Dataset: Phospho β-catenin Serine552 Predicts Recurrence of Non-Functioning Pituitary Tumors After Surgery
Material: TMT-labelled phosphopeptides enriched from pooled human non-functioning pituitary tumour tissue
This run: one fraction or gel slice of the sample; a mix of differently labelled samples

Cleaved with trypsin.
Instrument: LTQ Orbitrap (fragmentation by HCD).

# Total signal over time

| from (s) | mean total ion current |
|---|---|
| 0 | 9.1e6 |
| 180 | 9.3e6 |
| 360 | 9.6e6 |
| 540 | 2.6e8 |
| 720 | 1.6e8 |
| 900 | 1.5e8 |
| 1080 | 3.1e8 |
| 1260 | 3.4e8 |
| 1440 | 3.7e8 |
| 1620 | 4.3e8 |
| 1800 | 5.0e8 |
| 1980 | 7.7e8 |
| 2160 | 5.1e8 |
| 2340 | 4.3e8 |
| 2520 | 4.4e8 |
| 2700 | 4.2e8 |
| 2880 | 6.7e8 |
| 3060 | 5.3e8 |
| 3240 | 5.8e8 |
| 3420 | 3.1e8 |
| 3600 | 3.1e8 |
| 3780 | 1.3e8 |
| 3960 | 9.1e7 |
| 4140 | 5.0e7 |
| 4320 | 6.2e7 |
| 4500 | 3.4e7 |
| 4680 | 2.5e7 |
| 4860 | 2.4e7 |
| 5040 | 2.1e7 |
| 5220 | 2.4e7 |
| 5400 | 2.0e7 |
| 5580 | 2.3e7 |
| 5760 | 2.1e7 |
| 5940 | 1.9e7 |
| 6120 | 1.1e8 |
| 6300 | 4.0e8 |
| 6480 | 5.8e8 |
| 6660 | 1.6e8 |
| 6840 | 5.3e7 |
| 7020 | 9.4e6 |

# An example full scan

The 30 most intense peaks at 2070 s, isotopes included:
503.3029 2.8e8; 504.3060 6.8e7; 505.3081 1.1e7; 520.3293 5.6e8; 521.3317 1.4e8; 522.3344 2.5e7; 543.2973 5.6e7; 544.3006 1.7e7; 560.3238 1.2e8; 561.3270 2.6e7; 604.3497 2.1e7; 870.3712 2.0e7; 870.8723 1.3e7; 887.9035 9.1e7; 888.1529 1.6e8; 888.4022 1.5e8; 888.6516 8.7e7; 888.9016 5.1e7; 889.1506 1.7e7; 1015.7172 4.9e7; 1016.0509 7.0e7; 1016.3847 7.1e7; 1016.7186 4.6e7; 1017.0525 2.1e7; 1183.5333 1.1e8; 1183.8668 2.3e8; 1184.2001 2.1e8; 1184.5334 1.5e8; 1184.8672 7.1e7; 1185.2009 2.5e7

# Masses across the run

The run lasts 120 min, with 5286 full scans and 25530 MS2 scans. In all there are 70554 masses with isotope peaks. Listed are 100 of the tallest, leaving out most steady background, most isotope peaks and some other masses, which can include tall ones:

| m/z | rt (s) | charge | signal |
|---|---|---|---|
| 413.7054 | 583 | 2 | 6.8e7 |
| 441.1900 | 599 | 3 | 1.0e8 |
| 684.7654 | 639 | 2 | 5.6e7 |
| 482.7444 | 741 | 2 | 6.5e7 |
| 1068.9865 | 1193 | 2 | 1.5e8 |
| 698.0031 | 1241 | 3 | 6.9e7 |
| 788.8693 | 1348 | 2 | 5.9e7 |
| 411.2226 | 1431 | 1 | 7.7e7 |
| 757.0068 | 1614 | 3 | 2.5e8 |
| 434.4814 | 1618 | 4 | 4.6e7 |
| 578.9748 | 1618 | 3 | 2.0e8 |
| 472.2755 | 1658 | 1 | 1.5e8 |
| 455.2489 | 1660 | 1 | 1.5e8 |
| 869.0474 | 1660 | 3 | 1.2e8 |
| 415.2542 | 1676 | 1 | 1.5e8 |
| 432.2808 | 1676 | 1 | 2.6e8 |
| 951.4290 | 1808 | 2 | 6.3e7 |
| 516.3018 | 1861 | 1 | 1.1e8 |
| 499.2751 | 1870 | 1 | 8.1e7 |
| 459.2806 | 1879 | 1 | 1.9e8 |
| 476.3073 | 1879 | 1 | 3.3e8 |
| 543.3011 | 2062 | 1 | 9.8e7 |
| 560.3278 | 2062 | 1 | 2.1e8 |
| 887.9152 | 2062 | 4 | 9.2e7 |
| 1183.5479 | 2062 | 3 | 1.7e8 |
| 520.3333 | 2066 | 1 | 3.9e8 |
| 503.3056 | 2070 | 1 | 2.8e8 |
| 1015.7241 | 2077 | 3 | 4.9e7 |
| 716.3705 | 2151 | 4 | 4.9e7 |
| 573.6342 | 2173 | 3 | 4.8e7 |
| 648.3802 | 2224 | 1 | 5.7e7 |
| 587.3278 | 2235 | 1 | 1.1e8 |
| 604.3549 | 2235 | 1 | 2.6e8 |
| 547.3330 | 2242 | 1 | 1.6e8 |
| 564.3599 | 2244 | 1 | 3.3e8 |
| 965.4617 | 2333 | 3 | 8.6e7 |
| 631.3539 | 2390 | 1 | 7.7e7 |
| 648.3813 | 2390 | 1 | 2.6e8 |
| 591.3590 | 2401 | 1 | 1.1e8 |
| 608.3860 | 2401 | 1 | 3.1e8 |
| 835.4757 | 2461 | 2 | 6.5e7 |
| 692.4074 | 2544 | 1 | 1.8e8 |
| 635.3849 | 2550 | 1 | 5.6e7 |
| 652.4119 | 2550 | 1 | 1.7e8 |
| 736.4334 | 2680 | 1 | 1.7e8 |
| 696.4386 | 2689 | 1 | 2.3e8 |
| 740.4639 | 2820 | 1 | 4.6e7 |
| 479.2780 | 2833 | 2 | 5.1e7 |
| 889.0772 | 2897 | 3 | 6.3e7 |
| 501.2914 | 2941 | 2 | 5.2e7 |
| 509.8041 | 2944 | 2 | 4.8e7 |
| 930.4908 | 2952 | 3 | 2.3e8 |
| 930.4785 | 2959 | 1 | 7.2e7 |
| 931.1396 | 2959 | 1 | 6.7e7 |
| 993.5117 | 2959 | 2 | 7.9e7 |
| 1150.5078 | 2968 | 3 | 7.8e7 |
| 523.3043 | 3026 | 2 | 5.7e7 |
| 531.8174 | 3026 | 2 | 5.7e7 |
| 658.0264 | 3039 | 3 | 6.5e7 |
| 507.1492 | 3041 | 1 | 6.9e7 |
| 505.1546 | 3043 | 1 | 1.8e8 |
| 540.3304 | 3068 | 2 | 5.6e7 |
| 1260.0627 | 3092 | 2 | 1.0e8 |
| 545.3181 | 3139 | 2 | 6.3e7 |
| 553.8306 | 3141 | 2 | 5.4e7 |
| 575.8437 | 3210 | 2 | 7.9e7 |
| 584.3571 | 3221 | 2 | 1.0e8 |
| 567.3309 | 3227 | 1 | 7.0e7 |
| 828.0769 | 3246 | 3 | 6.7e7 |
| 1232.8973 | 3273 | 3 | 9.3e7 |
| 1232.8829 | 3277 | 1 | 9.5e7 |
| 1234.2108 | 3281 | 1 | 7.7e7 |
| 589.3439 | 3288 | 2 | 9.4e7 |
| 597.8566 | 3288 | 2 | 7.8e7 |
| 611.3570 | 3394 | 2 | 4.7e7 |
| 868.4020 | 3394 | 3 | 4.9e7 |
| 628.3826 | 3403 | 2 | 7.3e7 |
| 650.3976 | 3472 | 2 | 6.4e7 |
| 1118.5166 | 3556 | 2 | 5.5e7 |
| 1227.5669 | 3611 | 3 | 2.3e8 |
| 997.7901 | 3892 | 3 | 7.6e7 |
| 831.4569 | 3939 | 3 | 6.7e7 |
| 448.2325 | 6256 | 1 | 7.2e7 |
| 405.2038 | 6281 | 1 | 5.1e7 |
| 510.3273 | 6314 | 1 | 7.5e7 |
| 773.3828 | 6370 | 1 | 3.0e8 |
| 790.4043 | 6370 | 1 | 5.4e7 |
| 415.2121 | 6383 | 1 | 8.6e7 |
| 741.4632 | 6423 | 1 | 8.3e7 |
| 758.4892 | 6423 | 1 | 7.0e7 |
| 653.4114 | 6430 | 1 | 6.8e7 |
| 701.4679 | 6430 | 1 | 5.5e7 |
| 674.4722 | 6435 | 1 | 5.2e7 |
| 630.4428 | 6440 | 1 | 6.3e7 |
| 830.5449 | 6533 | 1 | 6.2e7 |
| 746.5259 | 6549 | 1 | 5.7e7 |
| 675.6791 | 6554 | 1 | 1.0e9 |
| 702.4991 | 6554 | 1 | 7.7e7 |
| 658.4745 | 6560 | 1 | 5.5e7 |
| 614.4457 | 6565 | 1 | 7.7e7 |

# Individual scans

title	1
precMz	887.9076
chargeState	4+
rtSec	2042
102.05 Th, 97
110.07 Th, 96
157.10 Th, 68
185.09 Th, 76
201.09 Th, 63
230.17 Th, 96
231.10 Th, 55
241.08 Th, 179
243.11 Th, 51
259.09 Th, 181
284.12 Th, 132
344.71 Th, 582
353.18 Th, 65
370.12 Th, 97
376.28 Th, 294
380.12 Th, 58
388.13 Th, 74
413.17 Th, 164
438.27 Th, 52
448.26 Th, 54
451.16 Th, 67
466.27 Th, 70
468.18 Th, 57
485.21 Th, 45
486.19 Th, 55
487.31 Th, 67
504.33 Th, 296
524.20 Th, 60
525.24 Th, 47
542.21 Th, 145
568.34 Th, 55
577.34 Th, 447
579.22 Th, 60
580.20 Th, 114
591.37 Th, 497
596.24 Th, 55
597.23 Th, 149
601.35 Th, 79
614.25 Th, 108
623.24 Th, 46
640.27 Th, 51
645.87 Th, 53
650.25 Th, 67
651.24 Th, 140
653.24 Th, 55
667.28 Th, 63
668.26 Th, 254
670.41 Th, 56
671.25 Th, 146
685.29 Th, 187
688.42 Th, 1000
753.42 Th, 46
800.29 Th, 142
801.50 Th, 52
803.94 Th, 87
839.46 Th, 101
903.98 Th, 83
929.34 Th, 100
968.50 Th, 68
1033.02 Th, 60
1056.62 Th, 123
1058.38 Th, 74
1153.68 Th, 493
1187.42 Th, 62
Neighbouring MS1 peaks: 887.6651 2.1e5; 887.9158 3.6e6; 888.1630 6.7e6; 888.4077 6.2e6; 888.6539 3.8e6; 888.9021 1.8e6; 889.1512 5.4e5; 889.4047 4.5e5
Peptide call: AEGNNQAPGEEEEEEEEATNTHPPASLPSQK(+229.16) (prob. 99%)
Assigned peaks:
  376.28 y1 +K(+229.16)
  504.33 y2 +Q
  591.37 y3 +S
  688.42 y4 +P
  344.71 y4++
  801.50 y5 +L
  1056.62 y8 +PAS
  1153.68 y9 +P
  577.34 y9++
  645.87 y10++ +H
  753.42 y12++ +NT
  803.94 y13++ +T
  839.46 y14++ +A
  903.98 y15++ +E
  968.50 y16++ +E
  1033.02 y17++ +E
  201.09 b2 +AE
  486.19 b5 +GNN
  614.25 b6 +Q
  685.29 b7 +A
  487.31 y2-NH3
  670.41 y4-H2O
  568.34 y9-H2O++
  468.18 b5-H2O
  596.24 b6-H2O
  597.23 b6-NH3
  667.28 b7-H2O
  668.26 b7-NH3
  157.10 int(PS-CO)
  185.09 int(PS)
  231.10 int(EE-CO)
  241.08 int(EE-H2O)
  243.11 int(NQ)
  259.09 int(EE)
  284.12 int(PGE)
  353.18 int(PPAS)
  370.12 int(EEE-H2O)
  388.13 int(EEE)
  413.17 int(PGEE)
  466.27 int(PPASL)
  542.21 int(PGEEE)
  671.25 int(PGEEEE)
  102.05 E immonium
  110.07 H immonium
  230.17 cleaved tag

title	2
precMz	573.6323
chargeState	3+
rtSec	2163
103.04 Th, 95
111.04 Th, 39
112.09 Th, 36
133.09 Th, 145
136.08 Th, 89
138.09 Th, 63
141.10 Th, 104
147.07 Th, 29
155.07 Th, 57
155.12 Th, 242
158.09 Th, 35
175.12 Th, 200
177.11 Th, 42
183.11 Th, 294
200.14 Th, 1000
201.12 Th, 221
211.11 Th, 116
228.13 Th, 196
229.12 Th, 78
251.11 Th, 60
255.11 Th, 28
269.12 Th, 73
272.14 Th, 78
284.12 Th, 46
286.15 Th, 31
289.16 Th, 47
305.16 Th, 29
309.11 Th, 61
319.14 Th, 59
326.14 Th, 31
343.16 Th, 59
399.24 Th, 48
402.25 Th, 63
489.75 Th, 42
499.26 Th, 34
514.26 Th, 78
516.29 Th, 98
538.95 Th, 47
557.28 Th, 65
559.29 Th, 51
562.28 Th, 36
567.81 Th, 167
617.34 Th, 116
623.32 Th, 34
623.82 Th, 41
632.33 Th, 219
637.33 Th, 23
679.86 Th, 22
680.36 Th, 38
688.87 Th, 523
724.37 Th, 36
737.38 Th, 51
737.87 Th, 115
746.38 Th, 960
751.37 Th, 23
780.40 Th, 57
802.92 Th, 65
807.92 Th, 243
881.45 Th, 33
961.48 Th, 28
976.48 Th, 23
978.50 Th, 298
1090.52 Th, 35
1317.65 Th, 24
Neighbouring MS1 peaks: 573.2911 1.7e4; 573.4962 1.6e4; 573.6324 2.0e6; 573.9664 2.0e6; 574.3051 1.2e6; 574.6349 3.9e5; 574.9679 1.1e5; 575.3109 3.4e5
Peptide call: NLDIERPTYTNLNR (prob. 99%)
Assigned peaks:
  175.12 y1 +R
  289.16 y2 +N
  402.25 y3 +L
  516.29 y4 +N
  617.34 y5 +T
  780.40 y6 +Y
  881.45 y7 +T
  978.50 y8 +P
  489.75 y8++
  567.81 y9++ +R
  632.33 y10++ +E
  688.87 y11++ +I
  746.38 y12++ +D
  802.92 y13++ +L
  228.13 b2 +NL
  343.16 b3 +D
  1317.65 b11
  158.09 y1-NH3
  272.14 y2-NH3
  499.26 y4-NH3
  961.48 y8-NH3
  559.29 y9-NH3++
  623.32 y10-H2O++
  623.82 y10-NH3++
  679.86 y11-H2O++
  680.36 y11-NH3++
  737.38 y12-H2O++
  737.87 y12-NH3++
  211.11 b2-NH3
  326.14 b3-NH3
  724.37 b6-NH3
  200.14 a2
  201.12 int(LD-CO)
  229.12 int(LD)
  286.15 int(ER)
  399.24 int(IER)
  514.26 int(DIER)
  112.09 R-NH3 immonium
  136.08 Y immonium

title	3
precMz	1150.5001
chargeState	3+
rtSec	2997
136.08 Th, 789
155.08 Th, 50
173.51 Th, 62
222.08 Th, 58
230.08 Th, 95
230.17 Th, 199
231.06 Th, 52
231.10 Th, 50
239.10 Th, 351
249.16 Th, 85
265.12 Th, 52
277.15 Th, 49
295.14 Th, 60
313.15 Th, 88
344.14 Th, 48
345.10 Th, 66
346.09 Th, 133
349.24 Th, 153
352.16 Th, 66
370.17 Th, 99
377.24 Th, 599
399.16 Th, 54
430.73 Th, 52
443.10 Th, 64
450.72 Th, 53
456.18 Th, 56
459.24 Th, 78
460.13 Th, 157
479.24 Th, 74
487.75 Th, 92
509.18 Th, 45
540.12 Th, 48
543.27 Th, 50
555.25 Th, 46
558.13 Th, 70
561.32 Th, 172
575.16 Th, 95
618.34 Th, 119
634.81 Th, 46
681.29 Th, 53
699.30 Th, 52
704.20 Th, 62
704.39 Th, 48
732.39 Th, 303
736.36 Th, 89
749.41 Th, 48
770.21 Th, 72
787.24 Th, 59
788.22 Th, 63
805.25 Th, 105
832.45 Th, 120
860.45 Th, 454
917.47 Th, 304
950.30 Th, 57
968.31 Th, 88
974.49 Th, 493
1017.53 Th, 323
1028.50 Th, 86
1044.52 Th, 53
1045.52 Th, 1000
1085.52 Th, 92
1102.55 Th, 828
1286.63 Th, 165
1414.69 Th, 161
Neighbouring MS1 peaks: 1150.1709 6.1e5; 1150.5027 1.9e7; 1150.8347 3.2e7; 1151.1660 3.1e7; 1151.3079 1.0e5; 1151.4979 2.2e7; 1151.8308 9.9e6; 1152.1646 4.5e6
Peptide call: (+229.16)-FPSGNQGGAGPSQGSGGGTGGSVYTEDNDDDLYG (prob. 90%)
Assigned peaks:
  239.10 y2 +YG
  377.24 b1 +(+229.16)-F
  561.32 b3 +PS
  618.34 b4 +G
  732.39 b5 +N
  860.45 b6 +Q
  917.47 b7 +G
  974.49 b8 +G
  1045.52 b9 +A
  1102.55 b10 +G
  1286.63 b12 +PS
  1414.69 b13 +Q
  1028.50 b9-NH3
  1085.52 b10-NH3
  349.24 a1
  704.39 a5
  832.45 a6
  1017.53 a9
  155.08 int(GP)
  230.08 int(DN)
  231.06 int(DD)
  231.10 int(TE)
  249.16 int(LY-CO)
  265.12 int(YT)
  277.15 int(LY)
  295.14 int(PSQ-H2O)
  313.15 int(PSQ)
  344.14 int(DDL)
  345.10 int(DND)
  346.09 int(DDD)
  370.17 int(GPSQ)
  460.13 int(DNDD)
  509.18 int(YTED)
  136.08 Y immonium
  230.17 cleaved tag

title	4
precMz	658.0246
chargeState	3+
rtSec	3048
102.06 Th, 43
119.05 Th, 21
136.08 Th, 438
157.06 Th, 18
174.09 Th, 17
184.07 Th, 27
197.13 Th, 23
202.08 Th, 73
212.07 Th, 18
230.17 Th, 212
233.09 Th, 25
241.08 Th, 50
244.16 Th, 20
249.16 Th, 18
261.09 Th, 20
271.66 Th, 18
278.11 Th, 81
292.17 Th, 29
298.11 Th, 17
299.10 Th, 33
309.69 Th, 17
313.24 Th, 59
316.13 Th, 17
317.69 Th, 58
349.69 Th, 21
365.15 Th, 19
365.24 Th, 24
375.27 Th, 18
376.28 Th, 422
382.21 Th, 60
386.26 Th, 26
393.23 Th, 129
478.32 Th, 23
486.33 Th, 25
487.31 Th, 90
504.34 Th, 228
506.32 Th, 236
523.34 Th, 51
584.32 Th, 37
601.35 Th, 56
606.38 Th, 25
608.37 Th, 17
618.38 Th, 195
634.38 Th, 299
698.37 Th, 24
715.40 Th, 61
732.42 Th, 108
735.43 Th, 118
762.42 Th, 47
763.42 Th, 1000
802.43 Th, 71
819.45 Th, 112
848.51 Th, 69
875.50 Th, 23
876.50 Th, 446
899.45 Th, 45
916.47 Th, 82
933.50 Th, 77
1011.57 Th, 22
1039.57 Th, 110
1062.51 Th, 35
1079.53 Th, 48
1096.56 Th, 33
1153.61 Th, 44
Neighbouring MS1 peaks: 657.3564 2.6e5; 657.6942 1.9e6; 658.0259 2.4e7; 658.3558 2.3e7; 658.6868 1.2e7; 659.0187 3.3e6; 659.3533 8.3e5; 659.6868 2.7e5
Peptide call: (+229.16)-YLQEIYNSNNQK(+229.16) (prob. 99%)
Assigned peaks:
  376.28 y1 +K(+229.16)
  504.34 y2 +Q
  618.38 y3 +N
  309.69 y3++
  732.42 y4 +N
  819.45 y5 +S
  933.50 y6 +N
  1096.56 y7 +Y
  393.23 b1 +(+229.16)-Y
  506.32 b2 +L
  634.38 b3 +Q
  763.42 b4 +E
  876.50 b5 +I
  1039.57 b6 +Y
  1153.61 b7 +N
  486.33 y2-H2O
  487.31 y2-NH3
  244.16 y2-NH3++
  601.35 y3-NH3
  715.40 y4-NH3
  802.43 y5-NH3
  916.47 y6-NH3
  1079.53 y7-NH3
  365.24 a1
  478.32 a2
  606.38 a3
  735.43 a4
  848.51 a5
  1011.57 a6
  174.09 int(NS-CO)
  184.07 int(NS-H2O)
  202.08 int(NS)
  278.11 int(YN)
  298.11 int(NSN-H2O)
  316.13 int(NSN)
  365.15 int(YNS)
  102.06 E immonium
  136.08 Y immonium
  230.17 cleaved tag

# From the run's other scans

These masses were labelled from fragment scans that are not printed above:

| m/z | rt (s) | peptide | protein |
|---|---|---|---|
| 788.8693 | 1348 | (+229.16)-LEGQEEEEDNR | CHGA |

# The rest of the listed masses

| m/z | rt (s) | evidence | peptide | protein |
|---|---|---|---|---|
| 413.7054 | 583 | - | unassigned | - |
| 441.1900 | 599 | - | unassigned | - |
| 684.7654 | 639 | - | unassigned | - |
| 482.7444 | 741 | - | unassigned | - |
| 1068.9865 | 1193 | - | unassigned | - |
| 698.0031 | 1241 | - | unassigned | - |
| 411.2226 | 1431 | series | likely an ethoxylated polymer, one of a series 44.026 Da apart in neutral mass | - |
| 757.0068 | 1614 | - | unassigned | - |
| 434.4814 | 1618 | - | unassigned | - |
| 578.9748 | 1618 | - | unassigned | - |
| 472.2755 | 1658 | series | likely an ethoxylated polymer, one of a series 44.026 Da apart in neutral mass | - |
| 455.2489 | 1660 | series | likely an ethoxylated polymer, one of a series 44.026 Da apart in neutral mass | - |
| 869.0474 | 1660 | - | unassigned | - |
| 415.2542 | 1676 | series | likely an ethoxylated polymer, one of a series 44.026 Da apart in neutral mass | - |
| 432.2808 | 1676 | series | likely an ethoxylated polymer, one of a series 44.026 Da apart in neutral mass | - |
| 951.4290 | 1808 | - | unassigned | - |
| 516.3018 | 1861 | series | likely an ethoxylated polymer, one of a series 44.026 Da apart in neutral mass | - |
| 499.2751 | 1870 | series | likely an ethoxylated polymer, one of a series 44.026 Da apart in neutral mass | - |
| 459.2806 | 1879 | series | likely an ethoxylated polymer, one of a series 44.026 Da apart in neutral mass | - |
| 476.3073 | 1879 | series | likely an ethoxylated polymer, one of a series 44.026 Da apart in neutral mass | - |
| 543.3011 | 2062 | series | likely an ethoxylated polymer, one of a series 44.026 Da apart in neutral mass | - |
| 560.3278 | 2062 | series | likely an ethoxylated polymer, one of a series 44.026 Da apart in neutral mass | - |
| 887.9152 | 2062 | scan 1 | AEGNNQAPGEEEEEEEEATNTHPPASLPSQK(+229.16) | CHGA |
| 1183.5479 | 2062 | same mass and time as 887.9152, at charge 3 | AEGNNQAPGEEEEEEEEATNTHPPASLPSQK(+229.16) | CHGA |
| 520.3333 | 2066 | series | likely an ethoxylated polymer, one of a series 44.026 Da apart in neutral mass | - |
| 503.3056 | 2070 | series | likely an ethoxylated polymer, one of a series 44.026 Da apart in neutral mass | - |
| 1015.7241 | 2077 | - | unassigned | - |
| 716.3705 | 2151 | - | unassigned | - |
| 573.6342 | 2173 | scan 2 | NLDIERPTYTNLNR | TUBA1A (or a close relative) |
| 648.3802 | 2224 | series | likely an ethoxylated polymer, one of a series 44.026 Da apart in neutral mass | - |
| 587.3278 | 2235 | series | likely an ethoxylated polymer, one of a series 44.026 Da apart in neutral mass | - |
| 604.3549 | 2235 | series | likely an ethoxylated polymer, one of a series 44.026 Da apart in neutral mass | - |
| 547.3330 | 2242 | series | likely an ethoxylated polymer, one of a series 44.026 Da apart in neutral mass | - |
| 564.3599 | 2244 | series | likely an ethoxylated polymer, one of a series 44.026 Da apart in neutral mass | - |
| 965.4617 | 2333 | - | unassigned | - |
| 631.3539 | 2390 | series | likely an ethoxylated polymer, one of a series 44.026 Da apart in neutral mass | - |
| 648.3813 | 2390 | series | likely an ethoxylated polymer, one of a series 44.026 Da apart in neutral mass | - |
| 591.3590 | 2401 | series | likely an ethoxylated polymer, one of a series 44.026 Da apart in neutral mass | - |
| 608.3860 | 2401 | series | likely an ethoxylated polymer, one of a series 44.026 Da apart in neutral mass | - |
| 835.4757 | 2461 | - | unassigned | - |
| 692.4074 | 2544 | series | likely an ethoxylated polymer, one of a series 44.026 Da apart in neutral mass | - |
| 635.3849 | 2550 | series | likely an ethoxylated polymer, one of a series 44.026 Da apart in neutral mass | - |
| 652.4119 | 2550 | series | likely an ethoxylated polymer, one of a series 44.026 Da apart in neutral mass | - |
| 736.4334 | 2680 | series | likely an ethoxylated polymer, one of a series 44.026 Da apart in neutral mass | - |
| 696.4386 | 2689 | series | likely an ethoxylated polymer, one of a series 44.026 Da apart in neutral mass | - |
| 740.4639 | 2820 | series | likely an ethoxylated polymer, one of a series 44.026 Da apart in neutral mass | - |
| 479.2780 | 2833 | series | likely an ethoxylated polymer, one of a series 44.026 Da apart in neutral mass | - |
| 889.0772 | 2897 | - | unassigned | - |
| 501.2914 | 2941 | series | likely an ethoxylated polymer, one of a series 44.026 Da apart in neutral mass | - |
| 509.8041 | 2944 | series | likely an ethoxylated polymer, one of a series 44.026 Da apart in neutral mass | - |
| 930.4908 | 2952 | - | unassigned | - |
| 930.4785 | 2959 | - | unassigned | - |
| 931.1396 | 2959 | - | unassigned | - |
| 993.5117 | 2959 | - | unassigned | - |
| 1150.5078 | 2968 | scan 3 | (+229.16)-FPSGNQGGAGPSQGSGGGTGGSVYTEDNDDDLYG | VCP |
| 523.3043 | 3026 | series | likely an ethoxylated polymer, one of a series 44.026 Da apart in neutral mass | - |
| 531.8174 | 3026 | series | likely an ethoxylated polymer, one of a series 44.026 Da apart in neutral mass | - |
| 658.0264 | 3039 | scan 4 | (+229.16)-YLQEIYNSNNQK(+229.16) | FGG |
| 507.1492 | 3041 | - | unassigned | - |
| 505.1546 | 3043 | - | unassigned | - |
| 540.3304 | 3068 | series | likely an ethoxylated polymer, one of a series 44.026 Da apart in neutral mass | - |
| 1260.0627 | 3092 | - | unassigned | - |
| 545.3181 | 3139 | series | likely an ethoxylated polymer, one of a series 44.026 Da apart in neutral mass | - |
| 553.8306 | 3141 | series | likely an ethoxylated polymer, one of a series 44.026 Da apart in neutral mass | - |
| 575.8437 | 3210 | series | likely an ethoxylated polymer, one of a series 44.026 Da apart in neutral mass | - |
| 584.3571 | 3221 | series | likely an ethoxylated polymer, one of a series 44.026 Da apart in neutral mass | - |
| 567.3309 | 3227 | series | likely an ethoxylated polymer, one of a series 44.026 Da apart in neutral mass | - |
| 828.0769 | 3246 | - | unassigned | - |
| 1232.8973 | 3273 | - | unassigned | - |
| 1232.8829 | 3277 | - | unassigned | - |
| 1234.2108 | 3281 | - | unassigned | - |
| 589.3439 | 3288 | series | likely an ethoxylated polymer, one of a series 44.026 Da apart in neutral mass | - |
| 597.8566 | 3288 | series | likely an ethoxylated polymer, one of a series 44.026 Da apart in neutral mass | - |
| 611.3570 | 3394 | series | likely an ethoxylated polymer, one of a series 44.026 Da apart in neutral mass | - |
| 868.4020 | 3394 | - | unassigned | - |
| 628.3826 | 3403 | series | likely an ethoxylated polymer, one of a series 44.026 Da apart in neutral mass | - |
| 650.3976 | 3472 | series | likely an ethoxylated polymer, one of a series 44.026 Da apart in neutral mass | - |
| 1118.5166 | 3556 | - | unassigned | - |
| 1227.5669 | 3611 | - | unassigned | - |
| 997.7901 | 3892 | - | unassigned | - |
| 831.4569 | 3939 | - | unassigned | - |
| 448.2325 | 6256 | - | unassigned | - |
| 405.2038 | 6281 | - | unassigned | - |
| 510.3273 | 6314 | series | likely an ethoxylated polymer, one of a series 44.026 Da apart in neutral mass | - |
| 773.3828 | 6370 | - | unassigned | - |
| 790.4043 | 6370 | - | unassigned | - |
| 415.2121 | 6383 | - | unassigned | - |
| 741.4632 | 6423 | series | likely an ethoxylated polymer, one of a series 44.026 Da apart in neutral mass | - |
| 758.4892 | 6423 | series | likely an ethoxylated polymer, one of a series 44.026 Da apart in neutral mass | - |
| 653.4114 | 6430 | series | likely an ethoxylated polymer, one of a series 44.026 Da apart in neutral mass | - |
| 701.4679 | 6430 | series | likely an ethoxylated polymer, one of a series 44.026 Da apart in neutral mass | - |
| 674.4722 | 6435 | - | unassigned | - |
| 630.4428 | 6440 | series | likely an ethoxylated polymer, one of a series 44.026 Da apart in neutral mass | - |
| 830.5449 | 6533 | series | likely an ethoxylated polymer, one of a series 44.026 Da apart in neutral mass | - |
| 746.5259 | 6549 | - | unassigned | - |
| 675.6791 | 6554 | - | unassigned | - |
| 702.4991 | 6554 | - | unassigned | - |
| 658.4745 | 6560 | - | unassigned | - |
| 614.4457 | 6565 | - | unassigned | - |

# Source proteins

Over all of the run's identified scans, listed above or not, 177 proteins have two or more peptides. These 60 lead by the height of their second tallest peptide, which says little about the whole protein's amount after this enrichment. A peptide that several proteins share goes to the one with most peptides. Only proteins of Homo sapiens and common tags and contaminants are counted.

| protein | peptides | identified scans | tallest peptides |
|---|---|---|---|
| Chromogranin-A (CHGA, P10645) | 20 | 39 | 9.2e7 5.9e7 4.3e7 |
| Fibrinogen gamma chain (FGG, P02679) | 5 | 21 | 6.5e7 2.7e7 4.3e6 |
| Secretogranin-1 (CHGB, P05060) | 16 | 32 | 3.3e7 1.1e7 5.2e6 |
| Serine/arginine repetitive matrix protein 2 (SRRM2, Q9UQ35) | 12 | 16 | 8.3e6 8.1e6 5.9e6 |
| Laminin subunit gamma-1 (LAMC1, P11047) | 3 | 8 | 1.5e7 6.0e6 1.3e6 |
| Myosin-9 (MYH9, P35579) | 4 | 7 | 9.4e6 5.9e6 8.4e5 |
| Serine protease 1 (PRSS1, P00760, Bos taurus), a common contaminant | 5 | 11 | 7.0e6 5.3e6 2.9e6 |
| Serine/arginine-rich splicing factor 2 (SRSF2, Q01130) | 3 | 9 | 1.6e7 4.9e6 0 |
| Transitional endoplasmic reticulum ATPase (VCP, P55072) | 7 | 20 | 7.8e7 4.3e6 3.8e6 |
| Neurosecretory protein VGF (VGF, O15240) | 12 | 37 | 1.1e7 3.8e6 3.6e6 |
| Myosin-11 (MYH11, P35749) | 6 | 14 | 7.0e6 3.8e6 3.0e6 |
| THO complex subunit 1 (THOC1, Q96FV9) | 3 | 5 | 4.3e7 3.4e6 8.9e5 |
| Prelamin-A/C (LMNA, P02545) | 5 | 7 | 3.6e6 3.3e6 1.2e6 |
| Fibrinogen alpha chain (FGA, P02671) | 5 | 7 | 4.4e6 3.1e6 1.4e6 |
| Hemoglobin subunit beta (HBB, P68871) | 4 | 8 | 6.8e6 3.0e6 6.4e5 |
| Tubulin alpha-1A chain (TUBA1A, Q71U36) (or a close relative) | 4 | 6 | 4.8e7 2.8e6 2.7e6 |
| 14-3-3 protein epsilon (YWHAE, P62258) | 7 | 29 | 2.1e7 2.6e6 1.9e6 |
| Heterogeneous nuclear ribonucleoprotein U-like protein 2 (HNRNPUL2, Q1KMD3) | 3 | 8 | 1.5e7 2.6e6 1.5e6 |
| Myristoylated alanine-rich C-kinase substrate (MARCKS, P29966) | 2 | 4 | 1.1e7 2.4e6 |
| Apolipoprotein A-IV (APOA4, P06727) | 6 | 11 | 5.0e6 2.2e6 7.6e5 |
| Nuclear ubiquitous casein and cyclin-dependent kinase substrate 1 (NUCKS1, Q9H1E3) | 8 | 15 | 8.5e6 2.1e6 2.1e6 |
| Clusterin (CLU, P10909) | 4 | 6 | 3.4e6 2.1e6 3.4e5 |
| Splicing factor, arginine/serine-rich 19 (SCAF1, Q9H7N4) | 3 | 6 | 2.2e6 2.0e6 0 |
| Albumin (ALB, P02768) | 7 | 8 | 3.4e6 1.9e6 1.1e6 |
| Histone deacetylase 2 (HDAC2, Q92769) | 4 | 9 | 2.3e7 1.8e6 3.7e5 |
| Laminin subunit alpha-2 (LAMA2, P24043) | 2 | 4 | 2.2e6 1.8e6 |
| AP-3 complex subunit beta-2 (AP3B2, Q13367) | 2 | 3 | 1.8e6 1.8e6 |
| A-kinase anchor protein 12 (AKAP12, Q02952) | 2 | 3 | 9.8e6 1.7e6 |
| SPARC-like protein 1 (SPARCL1, Q14515) | 2 | 19 | 1.6e7 1.6e6 |
| Spectrin alpha chain, non-erythrocytic 1 (SPTAN1, Q13813) | 6 | 14 | 2.5e6 1.6e6 5.6e5 |
| Bcl-2-associated transcription factor 1 (BCLAF1, Q9NYF8) | 6 | 10 | 3.8e7 1.6e6 1.0e6 |
| Microtubule-actin cross-linking factor 1, isoforms 6/7 (MACF1, O94854) | 2 | 3 | 3.9e6 1.6e6 |
| Isoform 2 of Tropomyosin alpha-3 chain (TPM3, P06753-2) (or a close relative) | 2 | 3 | 4.7e6 1.5e6 |
| Heat shock protein HSP 90-beta (HSP90AB1, P08238) | 5 | 9 | 8.5e6 1.4e6 7.7e5 |
| Nucleophosmin (NPM1, P06748) | 4 | 9 | 1.2e7 1.4e6 0 |
| Dynamin-3 (DNM3, Q9UQ16) | 3 | 4 | 1.5e6 1.4e6 5.2e5 |
| Serotransferrin (TF, P02787) | 3 | 4 | 1.9e6 1.4e6 9.4e5 |
| Nuclear mitotic apparatus protein 1 (NUMA1, Q14980) | 3 | 9 | 4.7e6 1.3e6 6.7e5 |
| SWI/SNF-related matrix-associated actin-dependent regulator of chromatin subfamily A member 2 (SMARCA2, P51531) | 2 | 8 | 3.1e6 1.3e6 |
| Alpha-actinin-4 (ACTN4, O43707) | 3 | 3 | 8.5e6 1.3e6 2.0e5 |
| Calreticulin (CALR, P27797) | 4 | 7 | 1.6e6 1.2e6 7.3e5 |
| ATP synthase F(1) complex subunit alpha, mitochondrial (ATP5F1A, P25705) | 3 | 3 | 5.0e6 1.2e6 0 |
| Kinesin-like protein KIF21A (KIF21A, Q7Z4S6) | 2 | 2 | 1.9e6 1.2e6 |
| Kinesin-1 heavy chain (KIF5B, P33176) | 2 | 7 | 2.2e6 1.1e6 |
| Myosin-14 (MYH14, Q7Z406) | 4 | 6 | 1.4e6 1.1e6 7.5e5 |
| ATP-binding cassette sub-family F member 1 (ABCF1, Q8NE71) | 3 | 3 | 5.0e6 1.1e6 2.9e5 |
| Secretogranin-2 (SCG2, P13521) | 2 | 3 | 1.3e6 1.1e6 |
| Ubiquitin-associated protein 2-like (UBAP2L, Q14157) | 2 | 2 | 1.2e6 1.1e6 |
| Vacuolar protein sorting-associated protein 51 homolog (VPS51, Q9UID3) | 2 | 2 | 2.2e6 1.0e6 |
| Hemoglobin subunit alpha (HBA1, P69905) | 3 | 5 | 4.7e6 9.6e5 2.7e5 |
| Acidic leucine-rich nuclear phosphoprotein 32 family member B (ANP32B, Q92688) | 2 | 2 | 9.3e6 9.6e5 |
| Prothymosin alpha (PTMA, P06454) | 2 | 2 | 1.5e6 9.6e5 |
| Transcription intermediary factor 1-beta (TRIM28, Q13263) | 4 | 15 | 1.1e6 9.3e5 2.8e5 |
| Histone H2B type 1-D (H2BC5, P58876) (or a close relative) | 2 | 2 | 1.9e6 8.9e5 |
| Transport and Golgi organization protein 1 homolog (MIA3, Q5JRA6) | 2 | 6 | 1.1e6 8.8e5 |
| Opioid growth factor receptor (OGFR, Q9NZT2) | 2 | 3 | 1.5e6 8.8e5 |
| 60 kDa heat shock protein, mitochondrial (HSPD1, P10809) | 7 | 14 | 8.5e7 8.6e5 8.3e5 |
| Leucine-rich repeat-containing protein 47 (LRRC47, Q8N1G4) | 2 | 2 | 1.3e6 8.6e5 |
| Reticulophagy regulator 3 (RETREG3, Q86VR2) | 2 | 6 | 1.2e7 8.5e5 |
| Immunoglobulin superfamily member 1 (IGSF1, Q8N6C5) | 4 | 8 | 1.6e7 8.3e5 7.7e5 |